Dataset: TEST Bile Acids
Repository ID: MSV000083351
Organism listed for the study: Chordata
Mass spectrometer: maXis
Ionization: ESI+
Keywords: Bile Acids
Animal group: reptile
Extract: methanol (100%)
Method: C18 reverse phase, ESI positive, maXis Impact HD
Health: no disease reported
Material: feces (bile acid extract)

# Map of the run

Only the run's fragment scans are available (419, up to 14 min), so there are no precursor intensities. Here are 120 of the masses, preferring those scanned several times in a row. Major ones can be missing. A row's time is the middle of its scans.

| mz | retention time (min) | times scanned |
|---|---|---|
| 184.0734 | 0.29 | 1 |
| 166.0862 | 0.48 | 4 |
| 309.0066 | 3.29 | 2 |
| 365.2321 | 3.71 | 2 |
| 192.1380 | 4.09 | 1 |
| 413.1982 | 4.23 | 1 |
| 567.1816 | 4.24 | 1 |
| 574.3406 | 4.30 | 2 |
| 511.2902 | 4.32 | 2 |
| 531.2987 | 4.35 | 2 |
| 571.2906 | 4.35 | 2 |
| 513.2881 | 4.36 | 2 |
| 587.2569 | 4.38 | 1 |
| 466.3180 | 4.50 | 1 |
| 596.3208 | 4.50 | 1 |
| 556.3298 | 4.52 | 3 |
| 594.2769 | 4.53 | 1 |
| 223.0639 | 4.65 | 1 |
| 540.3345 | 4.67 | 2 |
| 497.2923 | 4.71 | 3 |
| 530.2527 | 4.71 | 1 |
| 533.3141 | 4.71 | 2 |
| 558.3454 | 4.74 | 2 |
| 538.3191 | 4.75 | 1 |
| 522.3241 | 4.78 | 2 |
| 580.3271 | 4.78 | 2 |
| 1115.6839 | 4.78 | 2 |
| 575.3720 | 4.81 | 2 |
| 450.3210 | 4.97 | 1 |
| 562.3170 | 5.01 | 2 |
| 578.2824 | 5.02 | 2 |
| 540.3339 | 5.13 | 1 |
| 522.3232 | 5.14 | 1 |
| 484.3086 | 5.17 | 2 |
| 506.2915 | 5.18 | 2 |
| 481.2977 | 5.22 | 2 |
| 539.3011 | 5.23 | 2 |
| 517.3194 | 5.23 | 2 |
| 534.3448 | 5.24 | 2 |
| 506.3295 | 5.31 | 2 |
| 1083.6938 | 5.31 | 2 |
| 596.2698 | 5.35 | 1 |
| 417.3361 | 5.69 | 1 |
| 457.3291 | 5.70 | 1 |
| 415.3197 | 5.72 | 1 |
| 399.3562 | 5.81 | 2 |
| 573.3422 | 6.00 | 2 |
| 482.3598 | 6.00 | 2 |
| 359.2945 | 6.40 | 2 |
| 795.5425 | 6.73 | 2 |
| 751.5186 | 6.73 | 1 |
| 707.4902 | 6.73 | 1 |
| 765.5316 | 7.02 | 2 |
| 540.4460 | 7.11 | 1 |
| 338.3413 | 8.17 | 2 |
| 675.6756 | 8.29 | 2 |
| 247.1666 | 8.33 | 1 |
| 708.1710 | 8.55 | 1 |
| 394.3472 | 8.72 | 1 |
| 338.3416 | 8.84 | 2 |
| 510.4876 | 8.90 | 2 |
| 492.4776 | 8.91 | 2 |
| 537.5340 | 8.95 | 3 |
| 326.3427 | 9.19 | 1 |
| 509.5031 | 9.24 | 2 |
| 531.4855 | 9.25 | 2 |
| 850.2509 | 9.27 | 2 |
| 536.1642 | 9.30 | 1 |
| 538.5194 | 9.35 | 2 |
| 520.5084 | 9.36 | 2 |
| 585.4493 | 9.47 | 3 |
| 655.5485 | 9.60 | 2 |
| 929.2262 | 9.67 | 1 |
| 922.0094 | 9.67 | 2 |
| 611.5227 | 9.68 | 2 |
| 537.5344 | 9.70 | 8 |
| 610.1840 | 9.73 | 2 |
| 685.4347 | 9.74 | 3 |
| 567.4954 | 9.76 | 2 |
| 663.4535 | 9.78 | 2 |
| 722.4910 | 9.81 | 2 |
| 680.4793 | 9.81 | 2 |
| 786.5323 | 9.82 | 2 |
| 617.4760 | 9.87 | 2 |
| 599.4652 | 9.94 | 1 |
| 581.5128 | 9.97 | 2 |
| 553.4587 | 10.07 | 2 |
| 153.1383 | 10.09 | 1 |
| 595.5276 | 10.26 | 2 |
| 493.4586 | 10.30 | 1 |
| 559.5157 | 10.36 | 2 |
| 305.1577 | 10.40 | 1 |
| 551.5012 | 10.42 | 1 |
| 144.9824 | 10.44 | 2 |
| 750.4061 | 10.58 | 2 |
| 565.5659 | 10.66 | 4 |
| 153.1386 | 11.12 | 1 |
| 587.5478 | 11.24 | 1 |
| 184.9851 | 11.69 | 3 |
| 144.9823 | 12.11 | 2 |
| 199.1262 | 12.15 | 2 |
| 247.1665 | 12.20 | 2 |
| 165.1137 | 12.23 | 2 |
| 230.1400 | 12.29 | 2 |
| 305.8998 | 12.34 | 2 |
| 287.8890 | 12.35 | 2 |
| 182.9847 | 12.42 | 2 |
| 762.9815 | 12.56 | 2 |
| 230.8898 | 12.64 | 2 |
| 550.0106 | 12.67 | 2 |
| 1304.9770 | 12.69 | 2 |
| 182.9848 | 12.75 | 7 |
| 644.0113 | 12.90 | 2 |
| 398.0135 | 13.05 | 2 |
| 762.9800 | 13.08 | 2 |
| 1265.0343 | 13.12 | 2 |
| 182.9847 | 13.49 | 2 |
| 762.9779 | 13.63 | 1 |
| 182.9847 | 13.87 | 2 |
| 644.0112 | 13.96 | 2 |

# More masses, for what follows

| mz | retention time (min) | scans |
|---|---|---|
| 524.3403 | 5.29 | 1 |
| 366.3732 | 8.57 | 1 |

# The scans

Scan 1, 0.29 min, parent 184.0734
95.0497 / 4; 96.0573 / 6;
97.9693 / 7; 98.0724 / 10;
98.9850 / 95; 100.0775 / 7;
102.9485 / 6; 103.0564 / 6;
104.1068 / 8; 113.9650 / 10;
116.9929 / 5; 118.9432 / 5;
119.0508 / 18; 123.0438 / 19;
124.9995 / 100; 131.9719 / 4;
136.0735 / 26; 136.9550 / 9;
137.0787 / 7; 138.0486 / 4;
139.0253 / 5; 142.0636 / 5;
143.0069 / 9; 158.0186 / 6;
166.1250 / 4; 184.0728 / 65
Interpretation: Tentatively Phosphocholine, C[N+](C)(C)CCOP(=O)([O-])O (C5H15NO4P, [M]+). This spectrum alone may not be enough to confirm it. Confidence 0.60.
Assigned peaks: 98.9850: H4O4P+ (C5H11N lost) | 104.1068: C5H14NO+ (HPO3 lost) | 124.9995: C2H6O4P+ (C3H9N lost) | 142.0636: C3H13NO3P+ (C2H2O lost) | 184.0728: C5H15NO4P+ precursor
Structure candidates for C5H14NO4P [M]+, most likely first: Phosphocholine, C[N+](C)(C)CCOP(=O)([O-])O, p=0.60 | none of these, p=0.40

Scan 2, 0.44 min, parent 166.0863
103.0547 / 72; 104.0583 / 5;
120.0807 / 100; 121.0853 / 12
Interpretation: C9H11NO2, seen as [M+H]+; assigned to Phenylalanine, NC(Cc1ccccc1)C(=O)O. Confidence 0.93. Likely class: Carboxylic acids and derivatives.
Assigned peaks: 103.0547: C8H7+ (CH5NO2 lost) | 120.0807: C8H10N+ phenylalanine immonium
Structure candidates for C9H11NO2 [M+H]+, most likely first: Phenylalanine, NC(Cc1ccccc1)C(=O)O, p=0.93 | none of these, p=0.07

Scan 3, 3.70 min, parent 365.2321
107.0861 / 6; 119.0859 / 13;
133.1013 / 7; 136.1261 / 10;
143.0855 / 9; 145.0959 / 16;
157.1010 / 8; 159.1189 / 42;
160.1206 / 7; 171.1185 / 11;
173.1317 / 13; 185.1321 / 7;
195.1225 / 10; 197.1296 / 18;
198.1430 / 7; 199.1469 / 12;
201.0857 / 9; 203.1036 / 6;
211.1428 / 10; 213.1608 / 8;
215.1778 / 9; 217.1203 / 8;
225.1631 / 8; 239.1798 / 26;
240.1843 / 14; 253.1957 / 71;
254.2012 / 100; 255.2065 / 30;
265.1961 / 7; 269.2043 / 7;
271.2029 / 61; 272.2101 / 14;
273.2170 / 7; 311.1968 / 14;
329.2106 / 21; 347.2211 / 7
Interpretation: Likely formula C21H32O5 ([M+H]+, ion C21H33O5+).

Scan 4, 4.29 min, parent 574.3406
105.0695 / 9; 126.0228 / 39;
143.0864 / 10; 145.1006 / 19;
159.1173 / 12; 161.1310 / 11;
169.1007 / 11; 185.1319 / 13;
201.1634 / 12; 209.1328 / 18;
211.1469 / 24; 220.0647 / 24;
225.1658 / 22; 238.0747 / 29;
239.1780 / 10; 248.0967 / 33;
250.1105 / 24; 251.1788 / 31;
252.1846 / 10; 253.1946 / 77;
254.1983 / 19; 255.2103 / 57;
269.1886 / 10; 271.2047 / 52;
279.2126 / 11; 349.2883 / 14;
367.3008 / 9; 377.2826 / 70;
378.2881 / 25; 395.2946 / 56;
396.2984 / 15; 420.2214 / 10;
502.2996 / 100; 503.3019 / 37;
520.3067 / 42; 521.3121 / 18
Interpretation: Likely CC(CCC(O)C(C)C(=O)NCCS(=O)(=O)O)C1CCC2C3C(O)CC4CC(O)CCC4(C)C3CC(O)C12C or a close isomer (C29H51NO8S, [M+H]+). Confidence 0.87. Likely class: Steroids and steroid derivatives.
Assigned peaks: 105.0695: C8H9+ | 143.0864: C11H11+ | 145.1006: C11H13+ | 159.1173: C12H15+ | 169.1007: C13H13+ | 185.1319: C14H17+ | 201.1634: C15H21+ | 209.1328: C16H17+ | 238.0747: C8H16NO5S+ | 250.1105: C10H20NO4S+ | 251.1788: C19H23+ | 253.1946: C19H25+ | 255.2103: C19H27+ | 271.2047: C19H27O+ | 349.2883: C26H37+ | 377.2826: C27H37O+ | 395.2946: C27H39O2+ | 502.2996: C29H44NO4S+

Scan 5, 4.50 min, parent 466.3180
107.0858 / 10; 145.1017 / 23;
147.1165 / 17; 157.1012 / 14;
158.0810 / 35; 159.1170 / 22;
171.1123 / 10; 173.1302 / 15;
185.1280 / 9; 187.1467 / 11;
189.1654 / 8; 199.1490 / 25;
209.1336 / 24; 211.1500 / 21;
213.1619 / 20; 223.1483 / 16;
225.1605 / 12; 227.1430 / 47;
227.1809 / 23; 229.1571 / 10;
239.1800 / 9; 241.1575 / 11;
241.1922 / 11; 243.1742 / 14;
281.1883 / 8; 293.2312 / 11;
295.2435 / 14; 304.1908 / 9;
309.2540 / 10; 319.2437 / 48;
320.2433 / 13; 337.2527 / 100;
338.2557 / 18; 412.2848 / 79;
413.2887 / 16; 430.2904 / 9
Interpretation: [M+H]+ of C26H43NO6, probably glycocholic acid, CC(CCC(=O)NCC(=O)O)C1CCC2C3C(O)CC4CC(O)CCC4(C)C3CC(O)C12C. Confidence 0.88. Likely class: Steroids and steroid derivatives.
Assigned peaks: 107.0858: C8H11+ | 145.1017: C11H13+ | 147.1165: C11H15+ | 157.1012: C12H13+ | 158.0810: C7H12NO3+ (*C(C)CCC(=O)NCC(=O)O) | 159.1170: C12H15+ | 223.1483: C17H19+ | 227.1430: C16H19O+ | 239.1800: C18H23+ | 241.1575: C17H21O+ | 243.1742: C17H23O+ | 293.2312: C15H33O5+ | 304.1908: C18H26NO3+ | 320.2433: C16H34NO5+ | 337.2527: C24H33O+ | 412.2848: C26H38NO3+ (3 H2O lost)
Structure candidates for C26H43NO6 [M+H]+, most likely first: glycocholic acid, CC(CCC(=O)NCC(=O)O)C1CCC2C3C(O)CC4CC(O)CCC4(C)C3CC(O)C12C, p=0.88 | none of these, p=0.12

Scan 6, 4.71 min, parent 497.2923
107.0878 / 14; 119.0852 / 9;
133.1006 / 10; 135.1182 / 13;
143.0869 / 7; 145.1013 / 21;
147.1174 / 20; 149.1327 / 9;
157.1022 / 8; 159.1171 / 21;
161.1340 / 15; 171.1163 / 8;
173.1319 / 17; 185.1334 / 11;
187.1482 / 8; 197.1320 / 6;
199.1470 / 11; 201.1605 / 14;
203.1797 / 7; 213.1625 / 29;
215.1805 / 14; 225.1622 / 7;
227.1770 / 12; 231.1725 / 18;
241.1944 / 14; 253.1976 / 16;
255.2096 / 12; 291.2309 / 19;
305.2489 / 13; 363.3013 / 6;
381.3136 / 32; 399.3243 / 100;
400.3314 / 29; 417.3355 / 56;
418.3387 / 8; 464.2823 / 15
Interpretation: CARP toxin, C27H48O8S, [M+H-2H2O]+, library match (level 2). SMILES CC(CCCC(CO)COS(=O)(=O)O)C1CCC2C3C(O)CC4CC(O)CCC4(C)C3CC(O)C12C Regioisomers cannot be ruled out by MS2. Belongs to Lipids and lipid-like molecules > Steroids and steroid derivatives.
Assigned peaks: 119.0852: C9H11+ | 133.1006: C10H13+ | 145.1013: C11H13+ | 147.1174: C11H15+ | 149.1327: C11H17+ | 159.1171: C12H15+ | 171.1163: C13H15+ | 173.1319: C13H17+ | 187.1482: C14H19+ | 199.1470: C15H19+ | 241.1944: C18H25+ | 253.1976: C16H29S+ | 255.2096: C19H27+ | 291.2309: C19H31O2+ | 399.3243: C27H43O2+ (H2O4S lost) | 417.3355: C27H45O3+ (SO3 lost)

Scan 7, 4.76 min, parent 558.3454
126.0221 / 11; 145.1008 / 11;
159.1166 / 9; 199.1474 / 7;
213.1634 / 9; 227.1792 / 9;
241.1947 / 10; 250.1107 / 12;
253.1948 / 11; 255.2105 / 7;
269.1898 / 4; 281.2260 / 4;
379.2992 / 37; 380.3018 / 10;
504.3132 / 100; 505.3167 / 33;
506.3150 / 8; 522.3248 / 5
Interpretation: [M+H]+ of C29H51NO7S; a weak lead is CC(CCCC(C)C1CCC2C3C(O)CC4CC(O)CCC4(C)C3CC(O)C12C)C(=O)NCCS(=O)(=O)O or something close to it. Confidence 0.51. Likely class: Steroids and steroid derivatives.
Assigned peaks: 126.0221: C2H8NO3S+ | 145.1008: C11H13+ | 159.1166: C12H15+ | 199.1474: C15H19+ | 213.1634: C16H21+ | 227.1792: C17H23+ | 241.1947: C18H25+ | 250.1107: C10H20NO4S+ | 253.1948: C19H25+ | 255.2105: C19H27+ | 269.1898: C19H25O+ | 281.2260: C21H29+ | 379.2992: C27H39O+ | 504.3132: C29H46NO4S+ (3 H2O lost) | 522.3248: C29H48NO5S+ (2 H2O lost)
Structure candidates for C29H51NO7S [M+H]+, most likely first: CC(CCCC(C)C1CCC2C3C(O)CC4CC(O)CCC4(C)C3CC(O)C12C)C(=O)NCCS(=O)(=O)O, p=0.27 | CC(CCCC(C)C1C(O)CC2C3C(O)CC4CC(O)CCC4(C)C3CCC21C)C(=O)NCCS(=O)(=O)O (in silico), p=0.06 | CC(CCCC(C)C1CCC2C3C(O)CC4CC(O)CC(O)C4(C)C3CCC12C)C(=O)NCCS(=O)(=O)O, p=0.05 | none of these, p=0.62

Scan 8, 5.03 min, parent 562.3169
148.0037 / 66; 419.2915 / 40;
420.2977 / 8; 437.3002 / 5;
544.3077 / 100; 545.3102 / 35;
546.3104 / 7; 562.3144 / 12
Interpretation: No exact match. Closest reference: a known compound, CC(CCC(=O)NCCS(=O)(=O)O)C1CCC2C3CCC4CCCCC4(C)C3CC(O)C12C ([M+Na]+ 506.2911), shifted by +56.0262 (+C3H4O). That gives C29H49NO6S ([M+Na]+). Treat the relationship as a lead only.
Assigned peaks: 544.3077: C29H47NNaO5S+ (H2O lost) | 562.3144: C29H49NNaO6S+ precursor

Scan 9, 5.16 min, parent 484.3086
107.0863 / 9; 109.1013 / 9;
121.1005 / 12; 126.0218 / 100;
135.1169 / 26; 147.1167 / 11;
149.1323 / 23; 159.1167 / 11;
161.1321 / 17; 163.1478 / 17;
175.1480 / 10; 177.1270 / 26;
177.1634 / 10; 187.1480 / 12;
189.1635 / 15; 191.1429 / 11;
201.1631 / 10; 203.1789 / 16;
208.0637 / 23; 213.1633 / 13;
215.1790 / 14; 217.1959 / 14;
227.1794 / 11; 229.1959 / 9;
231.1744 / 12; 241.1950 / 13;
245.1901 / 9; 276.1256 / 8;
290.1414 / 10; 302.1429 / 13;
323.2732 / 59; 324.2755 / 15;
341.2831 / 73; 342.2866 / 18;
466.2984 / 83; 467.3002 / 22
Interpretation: Level 2: Taurolithocholic acid | C26H45NO5S | [M+H]+ | CC(CCC(=O)NCCS(=O)(=O)O)C1CCC2C3CCC4CC(O)CCC4(C)C3CCC12C Alternative with the same formula: CC(CCC(=O)NCCS(=O)(=O)O)C1CCC2C3CCC4CCCCC4(C)C3CC(O)C12C. Class: Steroids and steroid derivatives.
Assigned peaks: 107.0863: C8H11+ | 109.1013: C8H13+ | 121.1005: C9H13+ | 126.0218: C2H8NO3S+ | 135.1169: C10H15+ | 147.1167: C11H15+ | 149.1323: C11H17+ | 159.1167: C12H15+ | 161.1321: C12H17+ | 163.1478: C12H19+ | 175.1480: C13H19+ | 177.1270: C12H17O+ | 177.1634: C13H21+ | 187.1480: C14H19+ | 189.1635: C14H21+ | 191.1429: C13H19O+ | 201.1631: C15H21+ | 203.1789: C15H23+ | 208.0637: C7H14NO4S+ | 213.1633: C16H21+ | 215.1790: C16H23+ | 227.1794: C17H23+ | 231.1744: C16H23O+ | 241.1950: C18H25+ | 245.1901: C17H25O+ | 276.1256: C12H22NO4S+ | 290.1414: C13H24NO4S+ | 323.2732: C24H35+ | 341.2831: C24H37O+ | 466.2984: C26H44NO4S+ (H2O lost)

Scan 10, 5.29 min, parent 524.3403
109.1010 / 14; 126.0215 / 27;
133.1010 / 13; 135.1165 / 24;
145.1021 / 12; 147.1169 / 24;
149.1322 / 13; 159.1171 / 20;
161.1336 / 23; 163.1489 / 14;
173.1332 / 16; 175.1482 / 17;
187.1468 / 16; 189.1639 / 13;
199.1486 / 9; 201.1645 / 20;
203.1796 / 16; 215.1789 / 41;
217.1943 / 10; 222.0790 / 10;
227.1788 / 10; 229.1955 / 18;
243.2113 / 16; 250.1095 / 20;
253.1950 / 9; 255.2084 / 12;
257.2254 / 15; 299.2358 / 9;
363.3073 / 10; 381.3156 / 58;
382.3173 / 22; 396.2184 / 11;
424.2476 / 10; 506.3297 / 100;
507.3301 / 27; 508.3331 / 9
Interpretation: [M+H-H2O]+ of C29H51NO6S; a weak lead is 3alpha,7alpha-dihydroxy-5beta-cholestan-26-oyl taurine, CC(CCCC(C)C1CCC2C3C(O)CC4CC(O)CCC4(C)C3CCC12C)C(=O)NCCS(=O)(=O)O or something close to it. Confidence 0.51. Likely class: Steroids and steroid derivatives.
Assigned peaks: 109.1010: C8H13+ | 126.0215: C2H8NO3S+ | 133.1010: C10H13+ | 135.1165: C10H15+ | 147.1169: C11H15+ | 149.1322: C11H17+ | 159.1171: C12H15+ | 163.1489: C12H19+ | 173.1332: C13H17+ | 175.1482: C13H19+ | 189.1639: C14H21+ | 199.1486: C15H19+ | 201.1645: C15H21+ | 203.1796: C15H23+ | 215.1789: C16H23+ | 217.1943: C16H25+ | 222.0790: C8H16NO4S+ | 227.1788: C17H23+ | 229.1955: C17H25+ | 243.2113: C18H27+ | 253.1950: C19H25+ | 257.2254: C19H29+ | 299.2358: C21H31O+ | 363.3073: C24H43S+ | 381.3156: C27H41O+ | 506.3297: C29H48NO4S+ (H2O lost)
Structure candidates for C29H51NO6S [M+H-H2O]+, most likely first: 3alpha,7alpha-dihydroxy-5beta-cholestan-26-oyl taurine, CC(CCCC(C)C1CCC2C3C(O)CC4CC(O)CCC4(C)C3CCC12C)C(=O)NCCS(=O)(=O)O, p=0.41 | none of these, p=0.59

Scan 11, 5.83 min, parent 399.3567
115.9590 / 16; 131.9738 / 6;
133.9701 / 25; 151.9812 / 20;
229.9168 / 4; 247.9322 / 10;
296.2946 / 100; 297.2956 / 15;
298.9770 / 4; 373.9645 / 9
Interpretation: Likely pendecamaine, CCCCCCCCCCCCCCCC(=O)NCCC[N+](C)(C)CC(=O)[O-] or a close isomer (C23H46N2O3, [M+H]+). Confidence 0.77. Likely class: Carboxylic acids and derivatives.
Assigned peaks: 296.2946: C19H38NO+

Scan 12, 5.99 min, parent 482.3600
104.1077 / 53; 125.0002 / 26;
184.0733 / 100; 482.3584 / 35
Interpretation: Probably LPC O-16:0, C24H52NO6P, as [M+H]+. Confidence 0.89.
Assigned peaks: 104.1077: C5H14NO+ | 125.0002: C2H6O4P+ | 184.0733: C5H15NO4P+ | 482.3584: C24H53NO6P+ precursor

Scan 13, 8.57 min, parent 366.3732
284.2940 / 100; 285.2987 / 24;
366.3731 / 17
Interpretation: Likely N-cyclohexyloctadecanamide, CCCCCCCCCCCCCCCCCC(=O)NC1CCCCC1 or a close isomer (C24H47NO, [M+H]+). Confidence 0.77. Likely class: Fatty Acyls.
Assigned peaks: 284.2940: C18H38NO+ (C6H10 lost) | 366.3731: C24H48NO+ precursor

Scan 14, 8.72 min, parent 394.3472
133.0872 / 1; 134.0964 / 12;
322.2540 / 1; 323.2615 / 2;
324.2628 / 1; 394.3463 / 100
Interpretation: [M+H]+ of C28H43N, probably DODPA, CC(C)(C)CC(C)(C)c1ccc(Nc2ccc(C(C)(C)CC(C)(C)C)cc2)cc1. Confidence 0.70. Likely class: Benzene and substituted derivatives.
Assigned peaks: 134.0964: C9H12N+ | 394.3463: C28H44N+ precursor
Structure candidates for C28H43N [M+H]+, most likely first: DODPA, CC(C)(C)CC(C)(C)c1ccc(Nc2ccc(C(C)(C)CC(C)(C)C)cc2)cc1, p=0.70 | CCCCCC(C)(C)c1ccc(Nc2ccc(C(C)(C)CCCCC)cc2)cc1, p=0.12 | CCC(C)(C)C(C)(C)c1ccc(Nc2ccc(C(C)(C)C(C)(C)CC)cc2)cc1, p=0.04 | none of these, p=0.14

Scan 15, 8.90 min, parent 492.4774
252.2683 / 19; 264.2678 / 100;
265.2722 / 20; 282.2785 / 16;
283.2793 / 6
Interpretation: The fragments point to ceramide: Cer 18:1;O2/14:0, C32H63NO3, [M+H-H2O]+. Double-bond positions are not determined.
Assigned peaks: 252.2683: C17H34N+ | 264.2678: C18H34N+ | 282.2785: C18H36NO+

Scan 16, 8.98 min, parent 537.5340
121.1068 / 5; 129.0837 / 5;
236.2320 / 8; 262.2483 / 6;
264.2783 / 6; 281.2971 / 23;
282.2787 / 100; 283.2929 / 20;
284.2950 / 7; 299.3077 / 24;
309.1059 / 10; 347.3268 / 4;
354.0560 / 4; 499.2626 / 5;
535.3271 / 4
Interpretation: Likely formula C34H68N2O2 ([M+H]+, ion C34H69N2O2+). A better scan would help confirm this. Confidence 0.87.
Assigned peaks: 282.2787: C18H36NO+
Structure candidates for C34H68N2O2 [M+H]+, most likely first: N-[2-(hexadecanoylamino)ethyl]hexadecanamide, CCCCCCCCCCCCCCCC(=O)NCCNC(=O)CCCCCCCCCCCCCCC, p=0.37 | 2-hexyl-N-[2-(2-hexyldecanoylamino)ethyl]decanamide, CCCCCCCCC(CCCCCC)C(=O)NCCNC(=O)C(CCCCCC)CCCCCCCC, p=0.03 | none of these, p=0.60

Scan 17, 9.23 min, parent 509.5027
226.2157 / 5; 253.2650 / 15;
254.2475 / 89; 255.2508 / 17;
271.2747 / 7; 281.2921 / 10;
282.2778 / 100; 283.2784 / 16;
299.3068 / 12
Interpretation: Likely formula C32H64N2O2 ([M+H]+, ion C32H65N2O2+).

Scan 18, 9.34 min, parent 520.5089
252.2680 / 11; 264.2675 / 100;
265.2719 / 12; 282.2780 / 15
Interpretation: Fragments are those of a ceramide. Mass fits Cer 18:1;O2/16:0, C34H67NO3, as [M+H-H2O]+.
Assigned peaks: 252.2680: C17H34N+ | 264.2675: C18H34N+ | 282.2780: C18H36NO+

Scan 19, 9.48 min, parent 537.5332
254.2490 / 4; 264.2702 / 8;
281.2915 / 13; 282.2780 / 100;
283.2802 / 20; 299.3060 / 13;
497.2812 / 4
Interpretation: Likely formula C34H68N2O2 ([M+H]+, ion C34H69N2O2+). A better scan would help confirm this. Confidence 0.73.
Assigned peaks: 282.2780: C18H36NO+ | 299.3060: C18H39N2O+
Structure candidates for C34H68N2O2 [M+H]+, most likely first: N-[2-(hexadecanoylamino)ethyl]hexadecanamide, CCCCCCCCCCCCCCCC(=O)NCCNC(=O)CCCCCCCCCCCCCCC, p=0.25 | 2-hexyl-N-[2-(2-hexyldecanoylamino)ethyl]decanamide, CCCCCCCCC(CCCCCC)C(=O)NCCNC(=O)C(CCCCCC)CCCCCCCC, p=0.04 | none of these, p=0.71

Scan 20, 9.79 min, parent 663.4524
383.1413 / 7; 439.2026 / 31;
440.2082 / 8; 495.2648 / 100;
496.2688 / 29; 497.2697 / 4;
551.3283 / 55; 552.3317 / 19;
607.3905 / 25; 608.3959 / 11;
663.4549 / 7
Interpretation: Level 2: Tris(2,4-di-tert-butylphenyl)phosphate | C42H63O4P | [M+H]+ | CC(C)(C)c1ccc(OP(=O)(Oc2ccc(C(C)(C)C)cc2C(C)(C)C)Oc2ccc(C(C)(C)C)cc2C(C)(C)C)c(C(C)(C)C)c1. (Organic acids and derivatives > Organic phosphoric acids and derivatives).
Assigned peaks: 383.1413: C22H24O4P+ | 439.2026: C26H32O4P+ | 495.2648: C30H40O4P+ | 551.3283: C34H48O4P+ | 607.3905: C38H56O4P+ (C4H8 lost) | 663.4549: C42H64O4P+ precursor

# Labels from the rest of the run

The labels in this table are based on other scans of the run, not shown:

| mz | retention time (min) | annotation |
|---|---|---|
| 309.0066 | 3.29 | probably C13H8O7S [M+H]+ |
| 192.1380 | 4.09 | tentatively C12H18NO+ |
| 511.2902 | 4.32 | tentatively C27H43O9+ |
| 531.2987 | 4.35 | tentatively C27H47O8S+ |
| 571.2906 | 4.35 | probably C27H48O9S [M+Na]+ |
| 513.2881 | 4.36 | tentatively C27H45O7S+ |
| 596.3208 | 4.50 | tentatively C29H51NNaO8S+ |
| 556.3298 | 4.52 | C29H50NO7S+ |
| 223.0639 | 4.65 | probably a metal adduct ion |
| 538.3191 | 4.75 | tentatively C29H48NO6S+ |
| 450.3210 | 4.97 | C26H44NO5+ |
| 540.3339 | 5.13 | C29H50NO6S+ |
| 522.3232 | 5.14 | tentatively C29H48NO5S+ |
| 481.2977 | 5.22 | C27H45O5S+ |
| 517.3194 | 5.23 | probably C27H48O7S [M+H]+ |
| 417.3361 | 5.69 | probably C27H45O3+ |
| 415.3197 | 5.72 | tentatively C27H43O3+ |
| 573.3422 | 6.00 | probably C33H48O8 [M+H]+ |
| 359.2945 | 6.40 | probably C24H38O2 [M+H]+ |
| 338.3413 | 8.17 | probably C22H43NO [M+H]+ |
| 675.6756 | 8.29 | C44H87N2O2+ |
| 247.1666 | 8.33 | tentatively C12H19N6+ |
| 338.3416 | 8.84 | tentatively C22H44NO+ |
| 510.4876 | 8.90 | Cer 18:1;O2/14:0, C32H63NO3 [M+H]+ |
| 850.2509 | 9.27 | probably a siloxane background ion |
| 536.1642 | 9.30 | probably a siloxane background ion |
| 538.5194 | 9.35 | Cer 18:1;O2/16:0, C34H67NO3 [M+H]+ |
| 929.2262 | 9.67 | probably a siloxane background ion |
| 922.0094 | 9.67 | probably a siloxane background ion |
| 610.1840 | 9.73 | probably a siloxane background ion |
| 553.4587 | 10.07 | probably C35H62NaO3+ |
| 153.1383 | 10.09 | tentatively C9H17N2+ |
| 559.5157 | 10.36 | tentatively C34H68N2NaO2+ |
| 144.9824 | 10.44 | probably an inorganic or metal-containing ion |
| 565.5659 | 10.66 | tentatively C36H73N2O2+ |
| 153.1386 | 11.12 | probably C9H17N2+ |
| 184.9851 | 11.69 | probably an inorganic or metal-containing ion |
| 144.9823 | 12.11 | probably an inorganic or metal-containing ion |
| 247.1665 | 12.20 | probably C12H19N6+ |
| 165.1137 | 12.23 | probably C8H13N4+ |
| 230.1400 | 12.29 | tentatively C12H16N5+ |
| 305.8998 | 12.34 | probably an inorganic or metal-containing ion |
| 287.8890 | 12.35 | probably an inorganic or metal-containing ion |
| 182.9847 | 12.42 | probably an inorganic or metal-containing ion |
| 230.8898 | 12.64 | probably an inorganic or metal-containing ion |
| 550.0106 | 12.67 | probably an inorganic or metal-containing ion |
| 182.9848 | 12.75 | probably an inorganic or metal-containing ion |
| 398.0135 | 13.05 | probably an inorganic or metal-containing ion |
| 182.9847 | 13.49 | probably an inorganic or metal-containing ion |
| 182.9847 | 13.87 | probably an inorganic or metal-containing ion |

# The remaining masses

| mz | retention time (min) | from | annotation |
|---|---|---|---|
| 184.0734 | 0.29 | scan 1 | tentatively Phosphocholine, C5H15NO4P [M]+ |
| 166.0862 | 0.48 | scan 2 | Phenylalanine, C9H11NO2 [M+H]+ |
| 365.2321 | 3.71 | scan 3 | probably C21H32O5 [M+H]+ |
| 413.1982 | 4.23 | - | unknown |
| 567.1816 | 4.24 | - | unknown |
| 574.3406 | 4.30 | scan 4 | likely CC(CCC(O)C(C)C(=O)NCCS(=O)(=O)O)C1CCC2C3C(O)CC4CC(O)CCC4(C)C3CC(O)C12C or an isomer, C29H51NO8S [M+H]+ |
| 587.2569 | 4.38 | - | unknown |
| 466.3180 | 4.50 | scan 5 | likely glycocholic acid, C26H43NO6 [M+H]+ |
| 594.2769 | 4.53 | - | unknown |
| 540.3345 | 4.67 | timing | probably [M+H-H2O]+ of the molecule that gives 558.3454 (C29H51NO7S) |
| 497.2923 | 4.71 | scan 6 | putatively CARP toxin, C27H48O8S [M+H-2H2O]+ |
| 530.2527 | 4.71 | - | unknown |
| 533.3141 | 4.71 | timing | probably [M+H]+ of the molecule that gives 497.2923 (putatively CARP toxin) |
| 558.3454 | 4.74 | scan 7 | tentatively CC(CCCC(C)C1CCC2C3C(O)CC4CC(O)CCC4(C)C3CC(O)C12C)C(=O)NCCS(=O)(=O)O or an isomer, C29H51NO7S [M+H]+ |
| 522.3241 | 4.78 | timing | probably [M+H-2H2O]+ of the molecule that gives 558.3454 (C29H51NO7S) |
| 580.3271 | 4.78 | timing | probably [M+Na]+ of the molecule that gives 558.3454 (C29H51NO7S) |
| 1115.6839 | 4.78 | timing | probably [2M+H]+ of the molecule that gives 558.3454 (C29H51NO7S) |
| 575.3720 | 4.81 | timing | probably [M+NH4]+ of the molecule that gives 558.3454 (C29H51NO7S) |
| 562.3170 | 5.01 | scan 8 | probably C29H49NO6S [M+Na]+ |
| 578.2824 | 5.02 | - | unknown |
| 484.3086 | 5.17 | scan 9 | putatively Taurolithocholic acid or an isomer, C26H45NO5S [M+H]+ |
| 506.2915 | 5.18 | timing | probably [M+Na]+ of the molecule that gives 484.3086 (putatively Taurolithocholic acid or an isomer) |
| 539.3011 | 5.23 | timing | probably [M+Na]+ of the molecule that gives 517.3194 (C27H48O7S) |
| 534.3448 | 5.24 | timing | probably [M+NH4]+ of the molecule that gives 517.3194 (C27H48O7S) |
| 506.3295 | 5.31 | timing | probably [M+H-2H2O]+ of the molecule that gives 524.3403 (C29H51NO6S) |
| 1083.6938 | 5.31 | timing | probably [2M+H]+ of the molecule that gives 524.3403 (C29H51NO6S) |
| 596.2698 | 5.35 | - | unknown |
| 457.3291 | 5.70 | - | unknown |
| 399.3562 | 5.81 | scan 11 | likely pendecamaine or an isomer, C23H46N2O3 [M+H]+, usually a lab contaminant |
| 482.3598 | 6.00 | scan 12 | likely LPC O-16:0, C24H52NO6P [M+H]+ |
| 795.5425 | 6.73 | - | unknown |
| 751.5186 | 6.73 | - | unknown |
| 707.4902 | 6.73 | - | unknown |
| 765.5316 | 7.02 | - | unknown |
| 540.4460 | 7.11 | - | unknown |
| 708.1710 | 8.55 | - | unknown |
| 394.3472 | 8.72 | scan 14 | likely DODPA, C28H43N [M+H]+, usually a lab contaminant |
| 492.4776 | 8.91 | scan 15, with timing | probably [M+H-H2O]+ of the molecule that gives 510.4876 (Cer 18:1;O2/14:0) |
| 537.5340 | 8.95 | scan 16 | probably C34H68N2O2 [M+H]+ |
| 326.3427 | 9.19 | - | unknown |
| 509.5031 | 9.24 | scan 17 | probably C32H64N2O2 [M+H]+ |
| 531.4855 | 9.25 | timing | probably [M+Na]+ of the molecule that gives 509.5031 (C32H64N2O2) |
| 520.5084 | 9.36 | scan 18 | Cer 18:1;O2/16:0, C34H67NO3 [M+H-H2O]+ |
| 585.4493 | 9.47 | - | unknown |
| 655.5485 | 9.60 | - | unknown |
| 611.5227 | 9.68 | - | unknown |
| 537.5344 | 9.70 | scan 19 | probably C34H68N2O2 [M+H]+ |
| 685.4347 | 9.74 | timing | probably [M+Na]+ of the molecule that gives 663.4535 (putatively Tris(2,4-di-tert-butylphenyl)phosphate), usually a lab contaminant |
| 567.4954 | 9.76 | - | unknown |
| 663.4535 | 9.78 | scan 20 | putatively Tris(2,4-di-tert-butylphenyl)phosphate, C42H63O4P [M+H]+, usually a lab contaminant |
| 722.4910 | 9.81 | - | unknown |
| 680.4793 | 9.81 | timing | probably [M+NH4]+ of the molecule that gives 663.4535 (putatively Tris(2,4-di-tert-butylphenyl)phosphate), usually a lab contaminant |
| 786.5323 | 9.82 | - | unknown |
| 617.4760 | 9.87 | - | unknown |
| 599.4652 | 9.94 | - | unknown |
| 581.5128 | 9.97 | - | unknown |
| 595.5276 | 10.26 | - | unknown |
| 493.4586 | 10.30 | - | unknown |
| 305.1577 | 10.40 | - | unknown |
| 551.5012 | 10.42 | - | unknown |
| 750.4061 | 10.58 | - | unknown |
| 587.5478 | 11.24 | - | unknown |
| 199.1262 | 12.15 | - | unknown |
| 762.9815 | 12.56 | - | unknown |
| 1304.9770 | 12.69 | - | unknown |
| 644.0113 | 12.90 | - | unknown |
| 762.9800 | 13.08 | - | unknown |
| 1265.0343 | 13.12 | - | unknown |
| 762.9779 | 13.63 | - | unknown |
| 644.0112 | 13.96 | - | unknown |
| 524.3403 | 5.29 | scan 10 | tentatively 3alpha,7alpha-dihydroxy-5beta-cholestan-26-oyl taurine or an isomer, C29H51NO6S [M+H-H2O]+ |
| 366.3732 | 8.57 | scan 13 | likely N-cyclohexyloctadecanamide or an isomer, C24H47NO [M+H]+, usually a lab contaminant |

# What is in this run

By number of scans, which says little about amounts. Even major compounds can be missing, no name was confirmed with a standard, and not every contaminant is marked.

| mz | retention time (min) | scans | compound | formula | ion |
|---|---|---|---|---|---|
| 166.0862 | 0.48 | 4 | Phenylalanine | C9H11NO2 | [M+H]+ |
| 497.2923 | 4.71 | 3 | putatively CARP toxin | C27H48O8S | [M+H-2H2O]+ |
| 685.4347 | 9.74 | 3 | putatively Tris(2,4-di-tert-butylphenyl)phosphate, usually a lab contaminant | C42H63O4P | probably [M+Na]+ |
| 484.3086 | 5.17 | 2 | putatively Taurolithocholic acid or an isomer | C26H45NO5S | [M+H]+ |
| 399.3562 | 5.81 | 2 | likely pendecamaine or an isomer, usually a lab contaminant | C23H46N2O3 | [M+H]+ |
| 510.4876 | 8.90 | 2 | Cer 18:1;O2/14:0 | C32H63NO3 | [M+H]+ |
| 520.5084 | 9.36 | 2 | Cer 18:1;O2/16:0 | C34H67NO3 | [M+H-H2O]+ |
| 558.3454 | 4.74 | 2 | tentatively CC(CCCC(C)C1CCC2C3C(O)CC4CC(O)CCC4(C)C3CC(O)C12C)C(=O)NCCS(=O)(=O)O or an isomer | C29H51NO7S | [M+H]+ |
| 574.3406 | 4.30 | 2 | likely CC(CCC(O)C(C)C(=O)NCCS(=O)(=O)O)C1CCC2C3C(O)CC4CC(O)CCC4(C)C3CC(O)C12C or an isomer | C29H51NO8S | [M+H]+ |
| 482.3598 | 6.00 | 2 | likely LPC O-16:0 | C24H52NO6P | [M+H]+ |
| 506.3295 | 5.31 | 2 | tentatively 3alpha,7alpha-dihydroxy-5beta-cholestan-26-oyl taurine or an isomer | C29H51NO6S | probably [M+H-2H2O]+ |
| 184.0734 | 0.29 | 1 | tentatively Phosphocholine | C5H15NO4P | [M]+ |
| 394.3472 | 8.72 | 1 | likely DODPA, usually a lab contaminant | C28H43N | [M+H]+ |
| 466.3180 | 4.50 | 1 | likely glycocholic acid | C26H43NO6 | [M+H]+ |
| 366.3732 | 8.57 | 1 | likely N-cyclohexyloctadecanamide or an isomer, usually a lab contaminant | C24H47NO | [M+H]+ |